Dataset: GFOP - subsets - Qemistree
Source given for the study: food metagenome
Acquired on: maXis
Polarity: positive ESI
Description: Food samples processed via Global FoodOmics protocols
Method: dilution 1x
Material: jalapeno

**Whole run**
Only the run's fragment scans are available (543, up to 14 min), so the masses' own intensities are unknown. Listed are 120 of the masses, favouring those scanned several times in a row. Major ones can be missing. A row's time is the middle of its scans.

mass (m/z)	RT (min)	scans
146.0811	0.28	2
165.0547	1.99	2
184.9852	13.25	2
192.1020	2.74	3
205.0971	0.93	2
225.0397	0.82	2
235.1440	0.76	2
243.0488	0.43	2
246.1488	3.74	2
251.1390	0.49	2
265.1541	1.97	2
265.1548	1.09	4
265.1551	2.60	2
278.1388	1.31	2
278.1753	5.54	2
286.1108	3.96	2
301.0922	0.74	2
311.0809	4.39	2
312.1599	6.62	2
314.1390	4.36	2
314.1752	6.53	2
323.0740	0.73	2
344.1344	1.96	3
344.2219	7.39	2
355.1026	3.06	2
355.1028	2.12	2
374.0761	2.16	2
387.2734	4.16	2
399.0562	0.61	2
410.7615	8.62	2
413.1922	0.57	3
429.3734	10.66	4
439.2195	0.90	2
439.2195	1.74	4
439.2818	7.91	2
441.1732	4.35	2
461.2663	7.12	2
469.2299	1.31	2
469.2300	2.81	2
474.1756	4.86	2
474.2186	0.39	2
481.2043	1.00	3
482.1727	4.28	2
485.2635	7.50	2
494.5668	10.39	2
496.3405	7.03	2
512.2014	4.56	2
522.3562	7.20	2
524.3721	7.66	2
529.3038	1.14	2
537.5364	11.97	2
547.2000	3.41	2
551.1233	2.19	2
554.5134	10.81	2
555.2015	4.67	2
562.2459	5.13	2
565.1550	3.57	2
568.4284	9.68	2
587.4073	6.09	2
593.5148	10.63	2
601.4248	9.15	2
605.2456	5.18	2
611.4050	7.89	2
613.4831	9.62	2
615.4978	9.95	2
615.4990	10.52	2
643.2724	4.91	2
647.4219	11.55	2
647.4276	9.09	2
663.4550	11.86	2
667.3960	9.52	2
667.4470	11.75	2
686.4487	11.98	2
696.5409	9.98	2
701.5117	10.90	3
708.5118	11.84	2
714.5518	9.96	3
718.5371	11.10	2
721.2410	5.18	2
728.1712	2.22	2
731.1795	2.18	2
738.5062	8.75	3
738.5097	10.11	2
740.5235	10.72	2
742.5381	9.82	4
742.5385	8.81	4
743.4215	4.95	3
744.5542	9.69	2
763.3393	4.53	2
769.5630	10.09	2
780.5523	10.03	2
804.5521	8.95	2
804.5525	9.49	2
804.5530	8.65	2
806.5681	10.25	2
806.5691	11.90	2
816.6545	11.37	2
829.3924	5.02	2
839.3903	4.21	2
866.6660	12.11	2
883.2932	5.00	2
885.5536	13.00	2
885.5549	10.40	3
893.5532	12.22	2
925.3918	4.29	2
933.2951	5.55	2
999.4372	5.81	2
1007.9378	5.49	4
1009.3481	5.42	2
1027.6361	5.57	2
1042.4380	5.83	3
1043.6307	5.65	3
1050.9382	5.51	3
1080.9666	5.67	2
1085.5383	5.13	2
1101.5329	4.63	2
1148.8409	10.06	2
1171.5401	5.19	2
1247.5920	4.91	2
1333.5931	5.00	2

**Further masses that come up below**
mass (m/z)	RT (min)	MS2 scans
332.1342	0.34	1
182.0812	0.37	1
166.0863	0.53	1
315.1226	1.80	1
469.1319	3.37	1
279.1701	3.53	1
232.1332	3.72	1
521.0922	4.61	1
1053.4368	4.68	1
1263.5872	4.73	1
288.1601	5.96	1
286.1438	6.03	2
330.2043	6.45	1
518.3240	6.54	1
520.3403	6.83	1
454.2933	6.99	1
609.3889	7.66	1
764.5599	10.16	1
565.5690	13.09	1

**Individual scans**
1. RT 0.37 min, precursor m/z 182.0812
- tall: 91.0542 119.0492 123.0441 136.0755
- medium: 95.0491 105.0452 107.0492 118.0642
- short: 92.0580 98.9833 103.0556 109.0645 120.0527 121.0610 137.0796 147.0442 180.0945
Tyrosine, C9H11NO3, [M+H]+, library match (level 2). SMILES C(N)(Cc1ccc(O)cc1)C(=O)O Regioisomers cannot be ruled out by MS2. Class: Organic acids and derivatives / Carboxylic acids and derivatives.
Peaks:
  147.0442 C9H7O2+ (H2O + NH3 lost)
  136.0755 C8H10NO+ tyrosine immonium
  123.0441 C7H7O2+ (C2H5NO lost)
  119.0492 C8H7O+ (CH5NO2 lost)
  118.0642 C8H8N+ (CH2O2 + H2O lost)
  109.0645 C7H9O+ (piece *Cc1ccc(O)cc1)
  107.0492 C7H7O+ hydroxybenzyl
  95.0491 C6H7O+ (piece *c1ccc(O)cc1)
  91.0542 C7H7+ benzyl/tropylium

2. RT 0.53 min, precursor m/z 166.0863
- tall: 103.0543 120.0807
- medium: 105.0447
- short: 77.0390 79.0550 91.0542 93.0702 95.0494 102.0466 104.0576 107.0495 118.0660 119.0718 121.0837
Neutral formula C9H11NO2 ([M+H]+); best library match Phenylalanine, SMILES NC(Cc1ccccc1)C(=O)O.
Peaks:
  120.0807 C8H10N+ phenylalanine immonium
  118.0660 C8H8N+ (CH4O2 lost)
  103.0543 C8H7+ (CH5NO2 lost)
  95.0494 C6H7O+ (C3H5NO lost)
  93.0702 C7H9+ (piece *Cc1ccccc1)
  91.0542 C7H7+ benzyl/tropylium
  79.0550 C6H7+ (piece *c1ccccc1)

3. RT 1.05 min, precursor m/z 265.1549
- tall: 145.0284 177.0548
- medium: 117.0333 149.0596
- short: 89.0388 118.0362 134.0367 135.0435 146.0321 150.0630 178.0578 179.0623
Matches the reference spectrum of Feruloylputrescine. Formula C14H20N2O3, ion [M+H]+, structure COc1cc(C=CC(=O)NCCCCN)ccc1O.
Peaks:
  177.0548 C10H9O3+ feruloyl acylium
  149.0596 C9H9O2+ (piece *C=Cc1ccc(O)c(OC)c1)
  145.0284 C9H5O2+
  135.0435 C8H7O2+ (C6H14N2O lost)
  117.0333 C8H5O+ (C6H16N2O2 lost)
  89.0388 C7H5+ (C7H16N2O3 lost)

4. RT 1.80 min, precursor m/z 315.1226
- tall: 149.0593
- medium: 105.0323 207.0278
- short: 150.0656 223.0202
[M+H]+ of C18H18O5; probably Diethylene glycol dibenzoate, O=C(OCCOCCOC(=O)c1ccccc1)c1ccccc1 or a near isomer. (p = 0.89).
Peaks:
  207.0278 C10H7O5+ (C8H12 lost)
  149.0593 C9H9O2+ (C9H10O3 lost)
Possible structures for C18H18O5 [M+H]+ (probability):
  Diethylene glycol dibenzoate, O=C(OCCOCCOC(=O)c1ccccc1)c1ccccc1, p=0.42
  something else, p=0.58

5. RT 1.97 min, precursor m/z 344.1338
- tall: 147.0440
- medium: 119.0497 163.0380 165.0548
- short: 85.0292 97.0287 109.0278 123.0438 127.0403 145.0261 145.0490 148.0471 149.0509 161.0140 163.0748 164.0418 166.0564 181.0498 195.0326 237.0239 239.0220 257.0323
[M+NH4]+ of C15H18O8; a weak lead is Coumaroyl Hexoside, O=C(C=Cc1ccc(O)cc1)OC1OC(CO)C(O)C(O)C1O or something close to it. (p = 0.56). Class: Cinnamic acids and derivatives.
Peaks:
  165.0548 C9H9O3+ (C6H13NO5 lost)
  163.0380 C9H7O3+ (C6H15NO5 lost)
  147.0440 C9H7O2+ (C6H15NO6 lost)
  119.0497 C8H7O+

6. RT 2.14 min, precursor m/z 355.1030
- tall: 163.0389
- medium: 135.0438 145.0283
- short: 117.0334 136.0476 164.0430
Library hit: Chlorogenic Acid; C16H18O9; [M+H]+; O=C(C=Cc1ccc(O)c(O)c1)OC1CC(O)(C(=O)O)CC(O)C1O. Alternative with the same formula: Cryptochlorogenic acid (O=C(C=Cc1ccc(O)c(O)c1)OC1C(O)CC(O)(C(=O)O)CC1O).
Peaks:
  163.0389 C9H7O3+ (C7H12O6 lost)
  145.0283 C9H5O2+
  135.0438 C8H7O2+
  117.0334 C8H5O+

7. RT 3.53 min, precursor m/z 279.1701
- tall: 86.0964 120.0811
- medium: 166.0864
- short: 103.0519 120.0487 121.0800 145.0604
[M+H]+ of C15H22N2O3; a weak lead is H-Phe-Leu-OH, CC(C)CC(NC(=O)C(N)Cc1ccccc1)C(=O)O or something close to it. (p = 0.54).
Peaks:
  166.0864 C9H12NO2+ (C6H11NO lost)
  145.0604 C5H9N2O3+ (C10H14 lost)
  120.0811 C8H10N+ (C7H13NO3 lost)
  86.0964 C5H12N+ (C10H11NO3 lost)

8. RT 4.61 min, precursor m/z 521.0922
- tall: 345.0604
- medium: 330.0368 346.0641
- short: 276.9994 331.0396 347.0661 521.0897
[M+H]+ of C23H20O14; a weak lead is COc1c(-c2ccc(OC3OC(C(=O)O)C(O)C(O)C3O)c(O)c2)oc2cc3c(c(O)c2c1=O)OCO3 or something close to it. (p = 0.51). Class: Flavonoids.
Peaks:
  521.0897 C23H21O14+ (precursor)
  345.0604 C17H13O8+ (C6H8O6 lost)
  330.0368 C16H10O8+•
Possible structures for C23H20O14 [M+H]+ (probability):
  COc1c(-c2ccc(OC3OC(C(=O)O)C(O)C(O)C3O)c(O)c2)oc2cc3c(c(O)c2c1=O)OCO3, p=0.24
  something else, p=0.76

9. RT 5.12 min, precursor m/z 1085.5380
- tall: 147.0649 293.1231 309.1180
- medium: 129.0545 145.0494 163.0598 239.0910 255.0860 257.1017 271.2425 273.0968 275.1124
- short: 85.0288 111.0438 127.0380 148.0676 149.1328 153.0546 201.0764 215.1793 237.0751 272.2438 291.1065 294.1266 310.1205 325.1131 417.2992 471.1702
Neutral formula C50H84O25 ([M+H]+); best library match Capsianoside ii, SMILES C=CC(C)(CCC=C(C)CCC=C(C)CCC=C(C)COC1OC(C)C(O)C(OC2OC(COC3OC(C)C(O)C(O)C3O)C(O)C(O)C2O)C1O)OC1OC(CO)C(O)C(O)C1OC1OC(CO)C(O)C(O)C1O. Stereochemistry is not determined. Class: Lipids and lipid-like molecules / Prenol lipids.
Peaks:
  471.1702 C18H31O14+
  417.2992 C26H41O4+
  325.1131 C12H21O10+
  309.1180 C12H21O9+
  293.1231 C12H21O8+
  275.1124 C12H19O7+
  273.0968 C12H17O7+
  271.2425 C20H31+
  257.1017 C12H17O6+
  255.0860 C12H15O6+
  239.0910 C12H15O5+
  237.0751 C12H13O5+
  215.1793 C16H23+
  201.0764 C9H13O5+
  163.0598 C6H11O5+
  153.0546 C8H9O3+
  149.1328 C11H17+
  147.0649 C6H11O4+
  145.0494 C6H9O4+
  129.0545 C6H9O3+
  127.0380 C6H7O3+
  111.0438 C6H7O2+
  85.0288 C4H5O2+

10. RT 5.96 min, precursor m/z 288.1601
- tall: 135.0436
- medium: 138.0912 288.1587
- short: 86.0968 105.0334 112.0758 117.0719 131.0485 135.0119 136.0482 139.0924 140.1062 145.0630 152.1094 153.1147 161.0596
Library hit: Piperanine; C17H21NO3; [M+H]+; O=C(C=CCCc1ccc2c(c1)OCO2)N1CCCCC1. Compound class: Organoheterocyclic compounds / Benzodioxoles.
Peaks:
  288.1587 C17H22NO3+ (precursor)
  161.0596 C10H9O2+ (C7H13NO lost)
  140.1062 C8H14NO+ (piece *C=CC(=O)N1CCCCC1)
  138.0912 C8H12NO+ (piece *C=CC(=O)N1CCCCC1)
  135.0436 C8H7O2+ methylenedioxybenzyl or methoxybenzoyl
  131.0485 C9H7O+ (C8H15NO2 lost)
  105.0334 C7H5O+ (C10H17NO2 lost)

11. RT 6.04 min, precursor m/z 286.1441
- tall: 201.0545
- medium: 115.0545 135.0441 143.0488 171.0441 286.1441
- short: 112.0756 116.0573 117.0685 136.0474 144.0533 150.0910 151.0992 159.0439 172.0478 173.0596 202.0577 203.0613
[M+H]+, C17H19NO3, O=C(C=CC=Cc1ccc2c(c1)OCO2)N1CCCCC1, Piperine [level 2].
Peaks:
  286.1441 C17H20NO3+ (precursor)
  201.0545 C12H9O3+ (piece *C(=O)C=CC=Cc1ccc2c(c1)OCO2)
  173.0596 C11H9O2+ (piece *C=CC=Cc1ccc2c(c1)OCO2)
  171.0441 C11H7O2+ (C6H13NO lost)
  159.0439 C10H7O2+ (C7H13NO lost)
  150.0910 C9H12NO+ (C8H8O2 lost)
  143.0488 C10H7O+ (C7H13NO2 lost)
  135.0441 C8H7O2+ (C9H13NO lost)
  115.0545 C9H7+ (C8H13NO3 lost)
  112.0756 C6H10NO+ (piece *C(=O)N1CCCCC1)

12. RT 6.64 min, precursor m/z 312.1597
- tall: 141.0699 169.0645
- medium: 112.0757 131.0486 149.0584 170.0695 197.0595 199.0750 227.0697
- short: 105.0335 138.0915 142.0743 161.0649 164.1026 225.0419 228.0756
Likely Piperettine, O=C(C=CC=CC=Cc1ccc2c(c1)OCO2)N1CCCCC1 (C19H21NO3, [M+H]+). (p = 0.70).
Peaks:
  227.0697 C14H11O3+ (piece *C(=O)C=CC=CC=Cc1ccc2c(c1)OCO2)
  199.0750 C13H11O2+ (piece *C=CC=CC=Cc1ccc2c(c1)OCO2)
  197.0595 C13H9O2+ (C6H13NO lost)
  169.0645 C12H9O+ (C7H13NO2 lost)
  141.0699 C11H9+ (C8H13NO3 lost)
  131.0486 C9H7O+ (C10H15NO2 lost)
  112.0757 C6H10NO+ (piece *C(=O)N1CCCCC1)
  105.0335 C7H5O+
Possible structures for C19H21NO3 [M+H]+ (probability):
  Piperettine, O=C(C=CC=CC=Cc1ccc2c(c1)OCO2)N1CCCCC1, p=0.70
  something else, p=0.30

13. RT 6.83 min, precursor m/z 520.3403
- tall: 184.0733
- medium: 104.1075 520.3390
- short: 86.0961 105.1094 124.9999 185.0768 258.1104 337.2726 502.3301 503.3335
Level 3: LPC 18:2 | C26H50NO7P | [M+H]+.
Peaks:
  520.3390 C26H51NO7P+ (precursor)
  502.3301 C26H49NO6P+ (H2O lost)
  184.0733 C5H15NO4P+
  124.9999 C2H6O4P+
  104.1075 C5H14NO+

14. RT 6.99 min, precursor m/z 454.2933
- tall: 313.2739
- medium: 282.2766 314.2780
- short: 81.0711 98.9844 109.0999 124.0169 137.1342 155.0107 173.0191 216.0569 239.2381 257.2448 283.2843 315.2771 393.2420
lysophosphatidylethanolamine; LPE 16:0; C21H44NO7P; [M+H]+. The spectrum gives chain length, not branching or attachment site.
Peaks:
  313.2739 C19H37O3+ (C2H8NO4P lost)

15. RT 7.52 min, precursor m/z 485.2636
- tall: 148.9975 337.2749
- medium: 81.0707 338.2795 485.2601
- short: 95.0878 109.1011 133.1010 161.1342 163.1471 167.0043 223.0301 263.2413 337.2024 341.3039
[M+Na]+ of C23H43O7P; a weak lead is CCCCCC=CCC=CCCCCCCCC(=O)OCC(O)COP(=O)(O)OCC or something close to it. (p = 0.52). Class: Glycerophospholipids.
Peaks:
  485.2601 C23H43NaO7P+ (precursor)
  341.3039 C21H41O3+ (C2H2NaO4P lost)
  337.2749 C21H37O3+ (C2H6NaO4P lost)
  163.1471 C12H19+
  148.9975 C2H7NaO4P+
  133.1010 C10H13+
  109.1011 C8H13+
  81.0707 C6H9+
Possible structures for C23H43O7P [M+Na]+ (probability):
  CCCCCC=CCC=CCCCCCCCC(=O)OCC(O)COP(=O)(O)OCC, p=0.35
  CCCCCC=CCC=CCCCCCCCC(=O)OCC(O)COP(=O)(OC)OC (in silico), p=0.07
  something else, p=0.58

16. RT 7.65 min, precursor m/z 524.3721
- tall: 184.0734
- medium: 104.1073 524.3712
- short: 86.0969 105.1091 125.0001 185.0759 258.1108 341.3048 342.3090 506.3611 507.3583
lysophosphatidylcholine; LPC 18:0; C26H54NO7P; [M+H]+.
Peaks:
  524.3712 C26H55NO7P+ (precursor)
  506.3611 C26H53NO6P+ (H2O lost)
  341.3048 C21H41O3+ (C5H14NO4P lost)
  184.0734 C5H15NO4P+
  125.0001 C2H6O4P+
  104.1073 C5H14NO+

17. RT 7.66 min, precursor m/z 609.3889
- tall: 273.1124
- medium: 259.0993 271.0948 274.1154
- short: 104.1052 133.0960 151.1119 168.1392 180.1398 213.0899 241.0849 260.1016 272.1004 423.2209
Tentatively COc1cc(CNC(=O)CCCCC=CC(C)C)cc(-c2cc(CNC(=O)CCCCC=CC(C)C)cc(OC)c2O)c1O (C36H52N2O6, [M+H]+). (p = 0.54).
Peaks:
  273.1124 C16H17O4+
  259.0993 C18H13NO+•
  241.0849 C15H13O3+
Possible structures for C36H52N2O6 [M+H]+ (probability):
  COc1cc(CNC(=O)CCCCC=CC(C)C)cc(-c2cc(CNC(=O)CCCCC=CC(C)C)cc(OC)c2O)c1O, p=0.54
  COc1c(O)ccc(CNC(=O)CCCCC=CC(C)C)c1-c1c(CNC(=O)CCCCC=CC(C)C)ccc(O)c1OC, p=0.06
  COc1cc(CNC(=O)CCCCC=CC(C)C)cc(-c2c(CNC(=O)CCCCC=CC(C)C)ccc(O)c2OC)c1O, p=0.06
  COc1cc(CNC(=O)CCCCC=CC(C)C)ccc1Oc1cc(CNC(=O)CCCCC=CC(C)C)cc(OC)c1O, p=0.05
  something else, p=0.29

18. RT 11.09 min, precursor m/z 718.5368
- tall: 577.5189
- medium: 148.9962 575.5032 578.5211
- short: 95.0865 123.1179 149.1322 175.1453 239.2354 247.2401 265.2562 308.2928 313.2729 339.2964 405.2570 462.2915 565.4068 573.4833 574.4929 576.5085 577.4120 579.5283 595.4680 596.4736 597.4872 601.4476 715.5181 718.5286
Level 3: PE 34:1 | C39H76NO8P | [M+H]+.
Peaks:
  595.4680 C32H68O7P+ (C7H9NO lost)
  577.5189 C37H69O4+ (C2H8NO4P lost)
  575.5032 C37H67O4+
  574.4929 C33H69NO4P+ (C6H8O4 lost)
  313.2729 C19H37O3+

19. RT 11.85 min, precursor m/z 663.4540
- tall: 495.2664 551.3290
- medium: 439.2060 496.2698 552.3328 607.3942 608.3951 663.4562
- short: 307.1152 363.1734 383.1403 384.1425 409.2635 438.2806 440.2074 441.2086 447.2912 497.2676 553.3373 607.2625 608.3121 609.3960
Level 2: Tris(2,4-di-tert-butylphenyl)phosphate | C42H63O4P | [M+H]+ | CC(C)(C)c1ccc(OP(=O)(Oc2ccc(C(C)(C)C)cc2C(C)(C)C)Oc2ccc(C(C)(C)C)cc2C(C)(C)C)c(C(C)(C)C)c1 A positional isomer or stereoisomer could give the same spectrum.
Peaks:
  663.4562 C42H64O4P+ (precursor)
  551.3290 C34H48O4P+ (C8H16 lost)
  495.2664 C30H40O4P+ (C12H24 lost)
  383.1403 C22H24O4P+

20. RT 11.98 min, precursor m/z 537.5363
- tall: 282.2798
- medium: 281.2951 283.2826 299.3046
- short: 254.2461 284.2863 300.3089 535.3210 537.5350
[M+H]+ of C34H68N2O2; a weak lead is N-[2-(hexadecanoylamino)ethyl]hexadecanamide, CCCCCCCCCCCCCCCC(=O)NCCNC(=O)CCCCCCCCCCCCCCC or something close to it. (p = 0.68). Class: Fatty Acyls.
Peaks:
  537.5350 C34H69N2O2+ (precursor)
  299.3046 C18H39N2O+
  282.2798 C18H36NO+
  281.2951 C18H37N2+

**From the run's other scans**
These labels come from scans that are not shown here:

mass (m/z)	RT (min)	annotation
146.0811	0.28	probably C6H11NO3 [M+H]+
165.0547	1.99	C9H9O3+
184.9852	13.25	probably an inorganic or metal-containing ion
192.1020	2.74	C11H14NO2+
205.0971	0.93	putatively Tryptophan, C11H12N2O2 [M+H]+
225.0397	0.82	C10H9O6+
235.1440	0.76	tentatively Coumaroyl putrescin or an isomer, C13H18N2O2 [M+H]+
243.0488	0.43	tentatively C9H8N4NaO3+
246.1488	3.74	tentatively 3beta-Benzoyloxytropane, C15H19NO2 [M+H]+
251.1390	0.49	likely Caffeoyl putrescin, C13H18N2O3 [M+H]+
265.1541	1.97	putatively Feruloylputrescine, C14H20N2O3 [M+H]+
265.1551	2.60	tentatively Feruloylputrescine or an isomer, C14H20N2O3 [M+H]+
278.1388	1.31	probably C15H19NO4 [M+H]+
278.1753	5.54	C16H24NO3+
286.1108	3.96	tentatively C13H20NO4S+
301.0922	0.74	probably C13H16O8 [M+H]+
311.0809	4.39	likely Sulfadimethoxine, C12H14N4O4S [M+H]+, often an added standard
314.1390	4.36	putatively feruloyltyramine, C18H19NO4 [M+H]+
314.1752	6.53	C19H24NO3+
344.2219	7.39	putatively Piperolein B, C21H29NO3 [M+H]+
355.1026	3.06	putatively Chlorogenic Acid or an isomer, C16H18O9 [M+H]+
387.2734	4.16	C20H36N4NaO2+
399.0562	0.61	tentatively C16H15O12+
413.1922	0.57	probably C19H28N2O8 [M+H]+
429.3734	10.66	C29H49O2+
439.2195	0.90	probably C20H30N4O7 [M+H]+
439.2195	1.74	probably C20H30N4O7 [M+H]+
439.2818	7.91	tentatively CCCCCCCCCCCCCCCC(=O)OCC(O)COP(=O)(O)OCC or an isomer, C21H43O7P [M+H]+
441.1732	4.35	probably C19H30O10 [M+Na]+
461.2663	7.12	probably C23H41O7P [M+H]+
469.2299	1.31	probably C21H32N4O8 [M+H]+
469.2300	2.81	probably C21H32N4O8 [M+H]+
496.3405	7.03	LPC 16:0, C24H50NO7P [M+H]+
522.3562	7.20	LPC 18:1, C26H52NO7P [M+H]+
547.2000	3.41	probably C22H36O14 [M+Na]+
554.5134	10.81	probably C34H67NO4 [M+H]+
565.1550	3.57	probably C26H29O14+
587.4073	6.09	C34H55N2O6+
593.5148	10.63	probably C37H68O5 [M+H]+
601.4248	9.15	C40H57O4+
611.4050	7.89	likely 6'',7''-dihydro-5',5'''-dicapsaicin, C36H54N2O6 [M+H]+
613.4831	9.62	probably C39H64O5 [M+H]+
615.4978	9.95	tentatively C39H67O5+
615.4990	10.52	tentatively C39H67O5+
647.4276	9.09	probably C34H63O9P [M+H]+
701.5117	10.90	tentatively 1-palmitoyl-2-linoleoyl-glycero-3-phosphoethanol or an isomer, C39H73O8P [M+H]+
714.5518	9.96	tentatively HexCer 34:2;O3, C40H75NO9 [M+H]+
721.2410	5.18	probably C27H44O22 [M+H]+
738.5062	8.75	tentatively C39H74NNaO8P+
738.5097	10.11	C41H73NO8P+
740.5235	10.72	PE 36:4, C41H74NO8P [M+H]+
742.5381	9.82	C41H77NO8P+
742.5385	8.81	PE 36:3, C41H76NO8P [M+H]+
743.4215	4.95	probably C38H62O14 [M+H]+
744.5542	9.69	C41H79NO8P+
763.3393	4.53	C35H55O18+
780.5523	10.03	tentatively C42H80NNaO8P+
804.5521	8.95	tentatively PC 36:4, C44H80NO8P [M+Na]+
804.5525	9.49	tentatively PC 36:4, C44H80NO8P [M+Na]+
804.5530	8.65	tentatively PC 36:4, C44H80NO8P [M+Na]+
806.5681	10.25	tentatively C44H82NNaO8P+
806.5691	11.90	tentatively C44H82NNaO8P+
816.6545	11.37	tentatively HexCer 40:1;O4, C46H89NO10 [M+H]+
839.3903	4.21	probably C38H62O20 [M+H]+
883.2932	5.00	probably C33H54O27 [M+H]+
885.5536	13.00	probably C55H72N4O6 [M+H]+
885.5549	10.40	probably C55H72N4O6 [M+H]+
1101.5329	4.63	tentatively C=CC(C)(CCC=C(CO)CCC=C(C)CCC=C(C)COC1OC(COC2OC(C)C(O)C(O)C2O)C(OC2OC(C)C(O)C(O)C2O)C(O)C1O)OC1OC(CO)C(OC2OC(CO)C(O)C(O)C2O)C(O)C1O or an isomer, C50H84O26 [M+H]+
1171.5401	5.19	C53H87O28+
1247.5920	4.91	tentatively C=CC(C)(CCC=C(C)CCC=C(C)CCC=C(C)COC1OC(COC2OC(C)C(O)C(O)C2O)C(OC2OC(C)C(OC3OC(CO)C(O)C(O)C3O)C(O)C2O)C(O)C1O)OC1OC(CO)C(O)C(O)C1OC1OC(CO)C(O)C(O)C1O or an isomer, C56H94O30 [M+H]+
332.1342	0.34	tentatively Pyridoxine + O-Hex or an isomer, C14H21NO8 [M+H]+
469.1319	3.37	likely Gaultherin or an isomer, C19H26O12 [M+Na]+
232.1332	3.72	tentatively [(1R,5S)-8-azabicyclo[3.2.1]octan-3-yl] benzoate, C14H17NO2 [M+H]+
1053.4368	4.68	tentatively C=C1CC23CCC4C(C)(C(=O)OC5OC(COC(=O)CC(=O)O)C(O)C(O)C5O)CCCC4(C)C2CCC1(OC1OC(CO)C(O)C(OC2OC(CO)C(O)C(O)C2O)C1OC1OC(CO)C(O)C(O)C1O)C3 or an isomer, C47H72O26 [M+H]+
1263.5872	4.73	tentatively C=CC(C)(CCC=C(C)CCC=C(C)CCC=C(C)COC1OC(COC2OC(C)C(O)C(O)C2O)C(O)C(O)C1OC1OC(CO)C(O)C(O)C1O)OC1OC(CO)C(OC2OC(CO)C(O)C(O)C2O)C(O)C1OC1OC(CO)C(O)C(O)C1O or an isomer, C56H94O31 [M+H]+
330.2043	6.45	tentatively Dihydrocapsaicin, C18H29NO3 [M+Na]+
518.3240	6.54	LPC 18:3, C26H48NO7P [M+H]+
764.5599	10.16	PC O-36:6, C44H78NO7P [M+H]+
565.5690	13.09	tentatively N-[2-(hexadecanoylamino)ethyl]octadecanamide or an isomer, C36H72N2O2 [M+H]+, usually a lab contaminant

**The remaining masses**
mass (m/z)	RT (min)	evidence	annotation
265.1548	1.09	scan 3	putatively Feruloylputrescine, C14H20N2O3 [M+H]+
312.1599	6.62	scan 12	likely Piperettine, C19H21NO3 [M+H]+
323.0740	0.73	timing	probably [M+Na]+ of the molecule that gives 301.0922 (C13H16O8)
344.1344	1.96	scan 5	tentatively Coumaroyl Hexoside or an isomer, C15H18O8 [M+NH4]+
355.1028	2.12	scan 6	putatively Chlorogenic Acid or an isomer, C16H18O9 [M+H]+
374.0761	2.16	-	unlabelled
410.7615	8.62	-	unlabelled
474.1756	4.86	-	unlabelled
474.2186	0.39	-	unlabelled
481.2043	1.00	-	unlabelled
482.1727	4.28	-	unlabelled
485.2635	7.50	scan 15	tentatively CCCCCC=CCC=CCCCCCCCC(=O)OCC(O)COP(=O)(O)OCC or an isomer, C23H43O7P [M+Na]+
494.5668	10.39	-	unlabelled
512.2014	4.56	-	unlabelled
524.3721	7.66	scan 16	LPC 18:0, C26H54NO7P [M+H]+
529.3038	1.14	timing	probably [2M+H]+ of the molecule that gives 265.1548 (putatively Feruloylputrescine)
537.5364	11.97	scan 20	tentatively N-[2-(hexadecanoylamino)ethyl]hexadecanamide or an isomer, C34H68N2O2 [M+H]+, usually a lab contaminant
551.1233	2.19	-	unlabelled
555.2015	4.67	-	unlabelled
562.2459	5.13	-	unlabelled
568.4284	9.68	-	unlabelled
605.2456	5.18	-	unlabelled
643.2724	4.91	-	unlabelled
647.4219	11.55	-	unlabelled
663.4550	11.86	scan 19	putatively Tris(2,4-di-tert-butylphenyl)phosphate, C42H63O4P [M+H]+, usually a lab contaminant
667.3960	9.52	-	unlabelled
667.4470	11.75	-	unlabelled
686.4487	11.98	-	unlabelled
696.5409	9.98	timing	probably [M+H-H2O]+ of the molecule that gives 714.5518 (tentatively HexCer 34:2;O3)
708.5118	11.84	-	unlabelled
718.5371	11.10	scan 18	PE 34:1, C39H76NO8P [M+H]+
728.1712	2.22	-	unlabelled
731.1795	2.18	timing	probably [2M+Na]+ of the molecule that gives 355.1028 (putatively Chlorogenic Acid or an isomer)
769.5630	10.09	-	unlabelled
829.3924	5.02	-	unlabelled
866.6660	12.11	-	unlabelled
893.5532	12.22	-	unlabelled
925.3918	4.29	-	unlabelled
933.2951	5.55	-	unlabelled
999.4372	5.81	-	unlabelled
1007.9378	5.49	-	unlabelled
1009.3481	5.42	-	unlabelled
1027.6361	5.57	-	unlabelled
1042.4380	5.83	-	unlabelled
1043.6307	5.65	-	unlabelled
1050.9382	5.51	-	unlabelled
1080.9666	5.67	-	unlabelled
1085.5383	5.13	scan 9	putatively Capsianoside ii or an isomer, C50H84O25 [M+H]+
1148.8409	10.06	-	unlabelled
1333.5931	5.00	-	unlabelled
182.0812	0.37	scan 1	putatively Tyrosine, C9H11NO3 [M+H]+
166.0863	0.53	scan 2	putatively Phenylalanine, C9H11NO2 [M+H]+
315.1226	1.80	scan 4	likely Diethylene glycol dibenzoate or an isomer, C18H18O5 [M+H]+, usually a lab contaminant
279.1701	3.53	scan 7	tentatively H-Phe-Leu-OH or an isomer, C15H22N2O3 [M+H]+
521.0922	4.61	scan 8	tentatively COc1c(-c2ccc(OC3OC(C(=O)O)C(O)C(O)C3O)c(O)c2)oc2cc3c(c(O)c2c1=O)OCO3 or an isomer, C23H20O14 [M+H]+
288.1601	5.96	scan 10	putatively Piperanine, C17H21NO3 [M+H]+
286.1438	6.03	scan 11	putatively Piperine, C17H19NO3 [M+H]+
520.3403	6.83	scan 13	LPC 18:2, C26H50NO7P [M+H]+
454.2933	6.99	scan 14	LPE 16:0, C21H44NO7P [M+H]+
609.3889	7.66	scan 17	tentatively COc1cc(CNC(=O)CCCCC=CC(C)C)cc(-c2cc(CNC(=O)CCCCC=CC(C)C)cc(OC)c2O)c1O, C36H52N2O6 [M+H]+

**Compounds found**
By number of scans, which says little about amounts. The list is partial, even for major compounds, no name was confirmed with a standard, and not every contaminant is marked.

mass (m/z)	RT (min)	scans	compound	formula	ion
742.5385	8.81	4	PE 36:3	C41H76NO8P	[M+H]+
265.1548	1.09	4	putatively Feruloylputrescine	C14H20N2O3	[M+H]+
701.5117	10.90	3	tentatively 1-palmitoyl-2-linoleoyl-glycero-3-phosphoethanol or an isomer	C39H73O8P	[M+H]+
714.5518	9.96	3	tentatively HexCer 34:2;O3	C40H75NO9	[M+H]+
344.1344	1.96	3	tentatively Coumaroyl Hexoside or an isomer	C15H18O8	[M+NH4]+
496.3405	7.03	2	LPC 16:0	C24H50NO7P	[M+H]+
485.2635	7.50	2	tentatively CCCCCC=CCC=CCCCCCCCC(=O)OCC(O)COP(=O)(O)OCC or an isomer	C23H43O7P	[M+Na]+
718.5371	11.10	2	PE 34:1	C39H76NO8P	[M+H]+
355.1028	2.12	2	putatively Chlorogenic Acid or an isomer	C16H18O9	[M+H]+
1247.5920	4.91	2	tentatively C=CC(C)(CCC=C(C)CCC=C(C)CCC=C(C)COC1OC(COC2OC(C)C(O)C(O)C2O)C(OC2OC(C)C(OC3OC(CO)C(O)C(O)C3O)C(O)C2O)C(O)C1O)OC1OC(CO)C(O)C(O)C1OC1OC(CO)C(O)C(O)C1O or an isomer	C56H94O30	[M+H]+
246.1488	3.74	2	tentatively 3beta-Benzoyloxytropane	C15H19NO2	[M+H]+
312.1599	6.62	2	likely Piperettine	C19H21NO3	[M+H]+
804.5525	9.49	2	tentatively PC 36:4	C44H80NO8P	[M+Na]+
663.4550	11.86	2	putatively Tris(2,4-di-tert-butylphenyl)phosphate, usually a lab contaminant	C42H63O4P	[M+H]+
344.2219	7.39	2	putatively Piperolein B	C21H29NO3	[M+H]+
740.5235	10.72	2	PE 36:4	C41H74NO8P	[M+H]+
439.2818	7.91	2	tentatively CCCCCCCCCCCCCCCC(=O)OCC(O)COP(=O)(O)OCC or an isomer	C21H43O7P	[M+H]+
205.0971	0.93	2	putatively Tryptophan	C11H12N2O2	[M+H]+
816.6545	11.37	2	tentatively HexCer 40:1;O4	C46H89NO10	[M+H]+
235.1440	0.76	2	tentatively Coumaroyl putrescin or an isomer	C13H18N2O2	[M+H]+
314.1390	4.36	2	putatively feruloyltyramine	C18H19NO4	[M+H]+
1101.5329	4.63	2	tentatively C=CC(C)(CCC=C(CO)CCC=C(C)CCC=C(C)COC1OC(COC2OC(C)C(O)C(O)C2O)C(OC2OC(C)C(O)C(O)C2O)C(O)C1O)OC1OC(CO)C(OC2OC(CO)C(O)C(O)C2O)C(O)C1O or an isomer	C50H84O26	[M+H]+
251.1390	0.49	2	likely Caffeoyl putrescin	C13H18N2O3	[M+H]+
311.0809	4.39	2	likely Sulfadimethoxine, often an added standard	C12H14N4O4S	[M+H]+
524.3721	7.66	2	LPC 18:0	C26H54NO7P	[M+H]+
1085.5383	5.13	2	putatively Capsianoside ii or an isomer	C50H84O25	[M+H]+
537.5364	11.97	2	tentatively N-[2-(hexadecanoylamino)ethyl]hexadecanamide or an isomer, usually a lab contaminant	C34H68N2O2	[M+H]+
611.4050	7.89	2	likely 6'',7''-dihydro-5',5'''-dicapsaicin	C36H54N2O6	[M+H]+
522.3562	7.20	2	LPC 18:1	C26H52NO7P	[M+H]+
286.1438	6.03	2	putatively Piperine	C17H19NO3	[M+H]+
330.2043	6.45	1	tentatively Dihydrocapsaicin	C18H29NO3	[M+Na]+
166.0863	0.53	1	putatively Phenylalanine	C9H11NO2	[M+H]+
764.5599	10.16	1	PC O-36:6	C44H78NO7P	[M+H]+
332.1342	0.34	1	tentatively Pyridoxine + O-Hex or an isomer	C14H21NO8	[M+H]+
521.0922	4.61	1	tentatively COc1c(-c2ccc(OC3OC(C(=O)O)C(O)C(O)C3O)c(O)c2)oc2cc3c(c(O)c2c1=O)OCO3 or an isomer	C23H20O14	[M+H]+
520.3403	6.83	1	LPC 18:2	C26H50NO7P	[M+H]+
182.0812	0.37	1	putatively Tyrosine	C9H11NO3	[M+H]+
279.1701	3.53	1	tentatively H-Phe-Leu-OH or an isomer	C15H22N2O3	[M+H]+
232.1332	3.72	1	tentatively [(1R,5S)-8-azabicyclo[3.2.1]octan-3-yl] benzoate	C14H17NO2	[M+H]+
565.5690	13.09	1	tentatively N-[2-(hexadecanoylamino)ethyl]octadecanamide or an isomer, usually a lab contaminant	C36H72N2O2	[M+H]+
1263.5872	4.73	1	tentatively C=CC(C)(CCC=C(C)CCC=C(C)CCC=C(C)COC1OC(COC2OC(C)C(O)C(O)C2O)C(O)C(O)C1OC1OC(CO)C(O)C(O)C1O)OC1OC(CO)C(OC2OC(CO)C(O)C(O)C2O)C(O)C1OC1OC(CO)C(O)C(O)C1O or an isomer	C56H94O31	[M+H]+
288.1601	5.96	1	putatively Piperanine	C17H21NO3	[M+H]+
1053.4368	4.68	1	tentatively C=C1CC23CCC4C(C)(C(=O)OC5OC(COC(=O)CC(=O)O)C(O)C(O)C5O)CCCC4(C)C2CCC1(OC1OC(CO)C(O)C(OC2OC(CO)C(O)C(O)C2O)C1OC1OC(CO)C(O)C(O)C1O)C3 or an isomer	C47H72O26	[M+H]+
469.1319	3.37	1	likely Gaultherin or an isomer	C19H26O12	[M+Na]+
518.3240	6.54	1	LPC 18:3	C26H48NO7P	[M+H]+
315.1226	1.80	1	likely Diethylene glycol dibenzoate or an isomer, usually a lab contaminant	C18H18O5	[M+H]+
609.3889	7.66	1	tentatively COc1cc(CNC(=O)CCCCC=CC(C)C)cc(-c2cc(CNC(=O)CCCCC=CC(C)C)cc(OC)c2O)c1O	C36H52N2O6	[M+H]+
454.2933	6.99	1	LPE 16:0	C21H44NO7P	[M+H]+